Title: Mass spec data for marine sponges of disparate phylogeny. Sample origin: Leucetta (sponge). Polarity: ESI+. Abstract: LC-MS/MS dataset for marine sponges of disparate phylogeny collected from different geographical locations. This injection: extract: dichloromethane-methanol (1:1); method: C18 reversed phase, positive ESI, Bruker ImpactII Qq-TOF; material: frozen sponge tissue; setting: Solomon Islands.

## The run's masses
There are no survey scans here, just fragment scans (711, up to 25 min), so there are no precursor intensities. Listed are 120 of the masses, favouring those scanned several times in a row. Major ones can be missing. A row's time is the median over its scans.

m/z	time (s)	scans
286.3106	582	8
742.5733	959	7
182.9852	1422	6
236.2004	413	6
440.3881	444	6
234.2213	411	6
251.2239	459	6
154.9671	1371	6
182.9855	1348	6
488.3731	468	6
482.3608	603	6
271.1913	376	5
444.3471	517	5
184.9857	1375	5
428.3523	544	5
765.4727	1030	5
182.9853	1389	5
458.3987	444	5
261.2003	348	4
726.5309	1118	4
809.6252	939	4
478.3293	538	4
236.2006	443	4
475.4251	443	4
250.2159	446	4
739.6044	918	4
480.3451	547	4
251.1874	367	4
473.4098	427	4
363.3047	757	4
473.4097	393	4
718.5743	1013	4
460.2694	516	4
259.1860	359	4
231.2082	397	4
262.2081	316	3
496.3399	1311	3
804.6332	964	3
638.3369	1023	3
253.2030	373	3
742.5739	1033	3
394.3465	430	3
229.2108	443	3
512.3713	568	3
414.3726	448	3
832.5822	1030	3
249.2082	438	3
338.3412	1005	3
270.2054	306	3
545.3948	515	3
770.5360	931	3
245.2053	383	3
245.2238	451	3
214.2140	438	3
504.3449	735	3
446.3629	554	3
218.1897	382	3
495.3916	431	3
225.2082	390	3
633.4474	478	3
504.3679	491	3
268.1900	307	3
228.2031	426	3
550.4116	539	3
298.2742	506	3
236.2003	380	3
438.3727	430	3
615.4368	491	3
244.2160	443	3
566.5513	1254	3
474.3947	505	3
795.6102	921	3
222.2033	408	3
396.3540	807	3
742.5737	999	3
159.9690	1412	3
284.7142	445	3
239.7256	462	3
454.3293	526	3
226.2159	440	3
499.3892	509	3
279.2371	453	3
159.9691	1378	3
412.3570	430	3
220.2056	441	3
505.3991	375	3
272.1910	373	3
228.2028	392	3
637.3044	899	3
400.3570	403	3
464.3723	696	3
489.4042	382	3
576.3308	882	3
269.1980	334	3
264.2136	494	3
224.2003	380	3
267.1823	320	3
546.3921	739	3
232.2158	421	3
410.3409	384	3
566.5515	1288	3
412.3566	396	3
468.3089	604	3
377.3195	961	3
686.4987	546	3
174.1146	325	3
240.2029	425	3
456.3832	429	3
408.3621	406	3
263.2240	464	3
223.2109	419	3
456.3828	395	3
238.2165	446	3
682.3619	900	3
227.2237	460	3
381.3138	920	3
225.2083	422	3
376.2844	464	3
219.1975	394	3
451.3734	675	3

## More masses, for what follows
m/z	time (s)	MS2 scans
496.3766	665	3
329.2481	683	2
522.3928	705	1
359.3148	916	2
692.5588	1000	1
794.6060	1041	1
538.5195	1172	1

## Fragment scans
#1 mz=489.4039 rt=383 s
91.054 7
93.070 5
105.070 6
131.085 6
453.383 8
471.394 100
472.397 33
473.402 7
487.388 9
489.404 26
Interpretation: Tentatively 2,29-diaminotriaconta-5,9,11,14,17,20-hexaene-3,8,28-triol, CC(N)C(O)CC=CCC(O)C=CC=CCC=CCC=CCC=CCCCCCCC(O)C(C)N or a related isomer (C30H52N2O3, [M+H]+).
Peak assignments: 489.404 C30H53N2O3+ precursor; 471.394 C30H51N2O2+ (H2O lost); 453.383 C30H49N2O+ (2 H2O lost); 105.070 C8H9+; 93.070 C7H9+; 91.054 C7H7+
Ranked candidates for C30H52N2O3 [M+H]+: 2,29-diaminotriaconta-5,9,11,14,17,20-hexaene-3,8,28-triol, CC(N)C(O)CC=CCC(O)C=CC=CCC=CCC=CCC=CCCCCCCC(O)C(C)N, p=0.28; 2,29-diaminotriaconta-4,8,11,14,17,20-hexaene-3,7,28-triol, CC(N)C(O)C=CCC(O)C=CCC=CCC=CCC=CCC=CCCCCCCC(O)C(C)N, p=0.11; CCCCCCC=CCCCC(CNC)C(CCN)C(CCc1ccccc1)C(C(=O)O)C(C)O, p=0.03; something else, p=0.58

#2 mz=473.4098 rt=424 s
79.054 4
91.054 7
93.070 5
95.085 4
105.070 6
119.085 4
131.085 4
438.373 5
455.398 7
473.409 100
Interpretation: Tentatively Leucettamol A, CC(N)C(O)CC=CCC=CCC=CCC=CCC=CCC=CCCCCCCC(O)C(C)N or a related isomer (C30H52N2O2, [M+H]+).
Peak assignments: 473.409 C30H53N2O2+ precursor; 455.398 C30H51N2O+ (H2O lost); 438.373 C30H48NO+ (H2O + NH3 lost); 119.085 C9H11+; 105.070 C8H9+; 95.085 C7H11+; 93.070 C7H9+; 91.054 C7H7+; 79.054 C6H7+

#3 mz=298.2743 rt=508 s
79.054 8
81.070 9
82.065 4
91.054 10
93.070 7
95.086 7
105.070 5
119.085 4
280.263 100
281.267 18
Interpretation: Tentatively the lipid SPB 18:2;O2 (C18H35NO2, [M+H]+).
Peak assignments: 280.263 C18H34NO+ (H2O lost); 119.085 C9H11+; 105.070 C8H9+; 95.086 C7H11+; 93.070 C7H9+; 91.054 C7H7+; 81.070 C6H9+; 79.054 C6H7+

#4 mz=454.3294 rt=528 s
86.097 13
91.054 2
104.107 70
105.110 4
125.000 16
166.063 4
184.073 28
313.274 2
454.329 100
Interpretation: Likely the lipid LPC O-14:0 (C22H48NO6P, [M+H]+).
Peak assignments: 454.329 C22H49NO6P+ precursor; 184.073 C5H15NO4P+; 166.063 C5H13NO3P+; 125.000 C2H6O4P+; 104.107 C5H14NO+; 86.097 C5H12N+

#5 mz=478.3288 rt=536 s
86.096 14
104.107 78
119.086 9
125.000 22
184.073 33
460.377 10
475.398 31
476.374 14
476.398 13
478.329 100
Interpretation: Likely the lipid LPC O-16:2 (C24H48NO6P, [M+H]+).
Peak assignments: 478.329 C24H49NO6P+ precursor; 184.073 C5H15NO4P+; 125.000 C2H6O4P+; 119.086 C9H11+; 104.107 C5H14NO+; 86.096 C5H12N+

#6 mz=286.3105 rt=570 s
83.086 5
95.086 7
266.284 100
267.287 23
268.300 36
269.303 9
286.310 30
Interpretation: C18H40NO+; most likely C18H39NO as [M+H]+. No structure assigned.

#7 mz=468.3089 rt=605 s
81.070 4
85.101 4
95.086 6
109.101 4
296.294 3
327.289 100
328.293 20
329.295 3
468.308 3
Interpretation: lysophosphatidylethanolamine; LPE 17:0; C22H46NO7P; [M+H]+. Branching and the place of the chain on the backbone are not determined.
Peak assignments: 468.308 C22H47NO7P+ precursor; 327.289 C20H39O3+; 109.101 C8H13+; 95.086 C7H11+

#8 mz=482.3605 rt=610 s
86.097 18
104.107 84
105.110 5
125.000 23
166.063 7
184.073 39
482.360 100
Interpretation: C24H52NO6P, seen as [M+H]+: LPC O-16:0. The spectrum gives chain length, not branching or attachment site.
Peak assignments: 482.360 C24H53NO6P+ precursor; 184.073 C5H15NO4P+; 166.063 C5H13NO3P+; 125.000 C2H6O4P+; 104.107 C5H14NO+; 86.097 C5H12N+

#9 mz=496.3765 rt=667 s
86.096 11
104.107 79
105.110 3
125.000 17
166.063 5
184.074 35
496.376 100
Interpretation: Likely the lipid LPC O-17:0 (C25H54NO6P, [M+H]+).
Peak assignments: 496.376 C25H55NO6P+ precursor; 184.074 C5H15NO4P+; 166.063 C5H13NO3P+; 125.000 C2H6O4P+; 104.107 C5H14NO+; 86.096 C5H12N+

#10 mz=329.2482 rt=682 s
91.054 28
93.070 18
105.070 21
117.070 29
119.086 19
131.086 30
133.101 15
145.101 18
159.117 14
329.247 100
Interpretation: Lipid FA 22:6 (C22H32O2, [M+H]+), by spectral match. Double-bond position and branching are not determined.
Peak assignments: 329.247 C22H33O2+ precursor; 159.117 C12H15+; 119.086 C9H11+; 117.070 C9H9+; 105.070 C8H9+; 93.070 C7H9+; 91.054 C7H7+

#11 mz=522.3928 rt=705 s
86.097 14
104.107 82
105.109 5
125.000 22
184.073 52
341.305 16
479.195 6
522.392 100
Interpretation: Lipid LPC O-19:1 (C27H56NO6P, [M+H]+); chains and positions are not fixed.
Peak assignments: 522.392 C27H57NO6P+ precursor; 341.305 C21H41O3+; 184.073 C5H15NO4P+; 125.000 C2H6O4P+; 104.107 C5H14NO+; 86.097 C5H12N+

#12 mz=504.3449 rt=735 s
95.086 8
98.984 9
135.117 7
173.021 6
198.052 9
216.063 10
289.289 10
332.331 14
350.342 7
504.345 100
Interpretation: Tentatively the lipid LPE O-21:3 (C26H50NO6P, [M+H]+).
Peak assignments: 504.345 C26H51NO6P+ precursor; 350.342 C23H44NO+; 332.331 C23H42N+; 289.289 C21H37+; 216.063 C5H15NO6P+; 198.052 C5H13NO5P+; 173.021 C3H10O6P+; 135.117 C10H15+; 98.984 H4O4P+; 95.086 C7H11+

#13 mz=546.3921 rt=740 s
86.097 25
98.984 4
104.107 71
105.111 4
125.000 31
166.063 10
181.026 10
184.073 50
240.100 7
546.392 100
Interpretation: Tentatively the lipid LPC O-21:3 (C29H56NO6P, [M+H]+).
Peak assignments: 546.392 C29H57NO6P+ precursor; 184.073 C5H15NO4P+; 181.026 C5H10O5P+; 166.063 C5H13NO3P+; 125.000 C2H6O4P+; 104.107 C5H14NO+; 98.984 H4O4P+; 86.097 C5H12N+

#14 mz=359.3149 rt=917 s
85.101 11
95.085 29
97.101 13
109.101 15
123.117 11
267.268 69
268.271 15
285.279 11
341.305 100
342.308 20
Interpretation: Tentative: MG 18:0 (C21H42O4, [M+H]+).
Peak assignments: 341.305 C21H41O3+ (H2O lost); 285.279 C18H37O2+ (C3H6O2 lost); 267.268 C18H35O+ (C3H8O3 lost); 123.117 C9H15+; 109.101 C8H13+; 97.101 C7H13+; 95.085 C7H11+; 85.101 C6H13+

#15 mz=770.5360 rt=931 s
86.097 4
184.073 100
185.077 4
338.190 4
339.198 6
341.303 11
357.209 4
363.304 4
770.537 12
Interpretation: Tentatively the lipid PC 34:4;O (C42H76NO9P, [M+H]+).
Peak assignments: 770.537 C42H77NO9P+ precursor; 341.303 C21H41O3+; 184.073 C5H15NO4P+

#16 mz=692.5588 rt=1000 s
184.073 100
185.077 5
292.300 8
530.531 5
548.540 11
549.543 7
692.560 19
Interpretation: Level 3: PC O-30:0 | C38H78NO7P | [M+H]+.
Peak assignments: 692.560 C38H79NO7P+ precursor; 548.540 C36H70NO2+; 530.531 C36H68NO+; 292.300 C20H38N+; 184.073 C5H15NO4P+

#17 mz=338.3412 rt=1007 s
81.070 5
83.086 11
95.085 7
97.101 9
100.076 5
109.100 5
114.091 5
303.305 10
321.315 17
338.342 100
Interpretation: Lipid FA 22:1 amide (C22H43NO, [M+H]+); chains and positions are not fixed.
Peak assignments: 338.342 C22H44NO+ precursor; 321.315 C22H41O+ (NH3 lost); 303.305 C22H39+ (H2O + NH3 lost); 114.091 C6H12NO+; 109.100 C8H13+; 100.076 C5H10NO+; 97.101 C7H13+; 95.085 C7H11+; 83.086 C6H11+; 81.070 C6H9+

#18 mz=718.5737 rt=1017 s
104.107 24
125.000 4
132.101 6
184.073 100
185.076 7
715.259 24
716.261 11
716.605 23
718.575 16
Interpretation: Lipid: PC O-32:1 (C40H80NO7P, [M+H]+). Only the total of carbons and double bonds is known.
Peak assignments: 718.575 C40H81NO7P+ precursor; 184.073 C5H15NO4P+; 132.101 C6H14NO2+; 104.107 C5H14NO+

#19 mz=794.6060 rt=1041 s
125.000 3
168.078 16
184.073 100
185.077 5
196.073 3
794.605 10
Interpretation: [M+H]+ of PC O-38:5, C46H84NO7P (rule-based lipid annotation).
Peak assignments: 794.605 C46H85NO7P+ precursor; 184.073 C5H15NO4P+; 168.078 C5H15NO3P+

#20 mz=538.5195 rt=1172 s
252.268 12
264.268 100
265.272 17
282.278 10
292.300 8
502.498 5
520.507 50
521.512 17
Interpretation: The fragments point to ceramide: Cer 18:1;O2/16:0, C34H67NO3, [M+H]+.
Peak assignments: 520.507 C34H66NO2+ (H2O lost); 502.498 C34H64NO+ (2 H2O lost); 292.300 C20H38N+; 282.278 C18H36NO+; 264.268 C18H34N+; 252.268 C17H34N+

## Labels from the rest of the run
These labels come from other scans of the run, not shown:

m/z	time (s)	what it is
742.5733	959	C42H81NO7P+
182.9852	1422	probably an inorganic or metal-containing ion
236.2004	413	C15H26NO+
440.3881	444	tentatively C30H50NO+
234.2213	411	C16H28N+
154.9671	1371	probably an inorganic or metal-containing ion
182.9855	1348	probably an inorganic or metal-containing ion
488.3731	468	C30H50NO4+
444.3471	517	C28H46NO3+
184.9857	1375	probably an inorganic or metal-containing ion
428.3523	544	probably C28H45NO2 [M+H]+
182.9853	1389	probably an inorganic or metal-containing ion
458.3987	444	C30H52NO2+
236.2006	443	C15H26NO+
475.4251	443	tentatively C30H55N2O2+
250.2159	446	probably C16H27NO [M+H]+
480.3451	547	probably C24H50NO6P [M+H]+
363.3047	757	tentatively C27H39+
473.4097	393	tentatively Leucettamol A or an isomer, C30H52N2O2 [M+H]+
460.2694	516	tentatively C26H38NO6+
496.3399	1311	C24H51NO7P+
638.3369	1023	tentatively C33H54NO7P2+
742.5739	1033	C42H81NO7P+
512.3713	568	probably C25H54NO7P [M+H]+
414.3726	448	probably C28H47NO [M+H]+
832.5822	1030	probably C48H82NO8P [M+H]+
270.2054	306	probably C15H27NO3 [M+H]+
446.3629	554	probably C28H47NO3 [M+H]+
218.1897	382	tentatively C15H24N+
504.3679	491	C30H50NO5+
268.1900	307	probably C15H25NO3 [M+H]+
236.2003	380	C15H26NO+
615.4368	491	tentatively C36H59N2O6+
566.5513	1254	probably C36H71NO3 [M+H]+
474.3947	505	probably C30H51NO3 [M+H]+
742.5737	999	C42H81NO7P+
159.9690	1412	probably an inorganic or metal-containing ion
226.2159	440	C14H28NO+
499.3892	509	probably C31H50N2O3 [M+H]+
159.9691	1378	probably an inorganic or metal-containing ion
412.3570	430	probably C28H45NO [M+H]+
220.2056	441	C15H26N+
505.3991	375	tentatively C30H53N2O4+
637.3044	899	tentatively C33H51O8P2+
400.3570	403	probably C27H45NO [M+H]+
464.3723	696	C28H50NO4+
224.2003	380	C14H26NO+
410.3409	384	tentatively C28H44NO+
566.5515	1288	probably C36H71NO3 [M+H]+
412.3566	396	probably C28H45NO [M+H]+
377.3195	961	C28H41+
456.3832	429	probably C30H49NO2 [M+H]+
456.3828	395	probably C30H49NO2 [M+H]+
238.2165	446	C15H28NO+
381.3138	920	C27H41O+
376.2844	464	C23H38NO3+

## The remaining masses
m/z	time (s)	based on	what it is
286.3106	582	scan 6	probably C18H39NO [M+H]+
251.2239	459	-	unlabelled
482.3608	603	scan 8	putatively LPC O-16:0, C24H52NO6P [M+H]+
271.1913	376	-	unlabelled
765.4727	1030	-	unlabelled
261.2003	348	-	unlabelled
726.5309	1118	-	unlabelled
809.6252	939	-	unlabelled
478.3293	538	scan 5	likely LPC O-16:2, C24H48NO6P [M+H]+
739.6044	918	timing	probably [2M+Na]+ of the molecule that gives 359.3148 (tentatively MG 18:0 or an isomer)
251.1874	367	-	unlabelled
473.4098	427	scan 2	tentatively Leucettamol A or an isomer, C30H52N2O2 [M+H]+
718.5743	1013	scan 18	PC O-32:1, C40H80NO7P [M+H]+
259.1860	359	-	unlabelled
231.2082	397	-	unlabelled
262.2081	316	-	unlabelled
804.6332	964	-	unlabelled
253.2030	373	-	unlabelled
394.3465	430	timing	probably [M+H-H2O]+ of the molecule that gives 412.3570 (C28H45NO)
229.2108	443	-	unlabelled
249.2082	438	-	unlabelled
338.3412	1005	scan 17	FA 22:1 amide, C22H43NO [M+H]+, usually a lab contaminant
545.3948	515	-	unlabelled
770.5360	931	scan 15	tentatively PC 34:4;O, C42H76NO9P [M+H]+
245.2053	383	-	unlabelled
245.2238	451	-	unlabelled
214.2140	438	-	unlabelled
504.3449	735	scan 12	tentatively LPE O-21:3, C26H50NO6P [M+H]+
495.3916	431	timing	probably [M+Na]+ of the molecule that gives 473.4098 (tentatively Leucettamol A or an isomer)
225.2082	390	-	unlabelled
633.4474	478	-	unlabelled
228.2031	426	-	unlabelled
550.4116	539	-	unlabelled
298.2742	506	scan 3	tentatively SPB 18:2;O2, C18H35NO2 [M+H]+
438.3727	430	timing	probably [M+H-H2O]+ of the molecule that gives 456.3832 (C30H49NO2)
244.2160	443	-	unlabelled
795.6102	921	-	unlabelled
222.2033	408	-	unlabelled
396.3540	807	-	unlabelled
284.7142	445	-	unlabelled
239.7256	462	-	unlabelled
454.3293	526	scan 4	likely LPC O-14:0, C22H48NO6P [M+H]+
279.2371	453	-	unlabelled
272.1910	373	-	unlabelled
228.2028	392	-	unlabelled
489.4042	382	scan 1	tentatively 2,29-diaminotriaconta-5,9,11,14,17,20-hexaene-3,8,28-triol or an isomer, C30H52N2O3 [M+H]+
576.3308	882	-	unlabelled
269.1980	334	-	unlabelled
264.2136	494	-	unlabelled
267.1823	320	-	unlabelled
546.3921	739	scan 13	tentatively LPC O-21:3, C29H56NO6P [M+H]+
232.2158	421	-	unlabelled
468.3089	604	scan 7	LPE 17:0, C22H46NO7P [M+H]+
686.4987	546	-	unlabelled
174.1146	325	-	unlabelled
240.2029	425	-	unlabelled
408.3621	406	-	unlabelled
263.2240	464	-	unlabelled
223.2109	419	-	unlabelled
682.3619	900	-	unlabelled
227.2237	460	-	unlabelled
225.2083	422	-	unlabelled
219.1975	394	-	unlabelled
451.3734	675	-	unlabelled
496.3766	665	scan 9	likely LPC O-17:0, C25H54NO6P [M+H]+
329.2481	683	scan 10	putatively FA 22:6, C22H32O2 [M+H]+
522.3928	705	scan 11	LPC O-19:1, C27H56NO6P [M+H]+
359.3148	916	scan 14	tentatively MG 18:0 or an isomer, C21H42O4 [M+H]+
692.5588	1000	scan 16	PC O-30:0, C38H78NO7P [M+H]+
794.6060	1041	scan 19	PC O-38:5, C46H84NO7P [M+H]+
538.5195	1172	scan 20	Cer 18:1;O2/16:0, C34H67NO3 [M+H]+

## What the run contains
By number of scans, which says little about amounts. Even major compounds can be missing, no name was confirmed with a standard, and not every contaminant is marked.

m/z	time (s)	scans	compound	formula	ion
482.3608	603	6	putatively LPC O-16:0	C24H52NO6P	[M+H]+
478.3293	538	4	likely LPC O-16:2	C24H48NO6P	[M+H]+
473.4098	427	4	tentatively Leucettamol A or an isomer	C30H52N2O2	[M+H]+
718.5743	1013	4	PC O-32:1	C40H80NO7P	[M+H]+
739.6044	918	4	tentatively MG 18:0 or an isomer	C21H42O4	probably [2M+Na]+
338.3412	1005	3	FA 22:1 amide, usually a lab contaminant	C22H43NO	[M+H]+
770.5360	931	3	tentatively PC 34:4;O	C42H76NO9P	[M+H]+
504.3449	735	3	tentatively LPE O-21:3	C26H50NO6P	[M+H]+
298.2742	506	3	tentatively SPB 18:2;O2	C18H35NO2	[M+H]+
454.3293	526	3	likely LPC O-14:0	C22H48NO6P	[M+H]+
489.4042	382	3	tentatively 2,29-diaminotriaconta-5,9,11,14,17,20-hexaene-3,8,28-triol or an isomer	C30H52N2O3	[M+H]+
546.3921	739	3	tentatively LPC O-21:3	C29H56NO6P	[M+H]+
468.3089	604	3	LPE 17:0	C22H46NO7P	[M+H]+
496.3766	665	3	likely LPC O-17:0	C25H54NO6P	[M+H]+
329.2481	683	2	putatively FA 22:6	C22H32O2	[M+H]+
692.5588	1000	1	PC O-30:0	C38H78NO7P	[M+H]+
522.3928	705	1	LPC O-19:1	C27H56NO6P	[M+H]+
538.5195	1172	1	Cer 18:1;O2/16:0	C34H67NO3	[M+H]+
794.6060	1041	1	PC O-38:5	C46H84NO7P	[M+H]+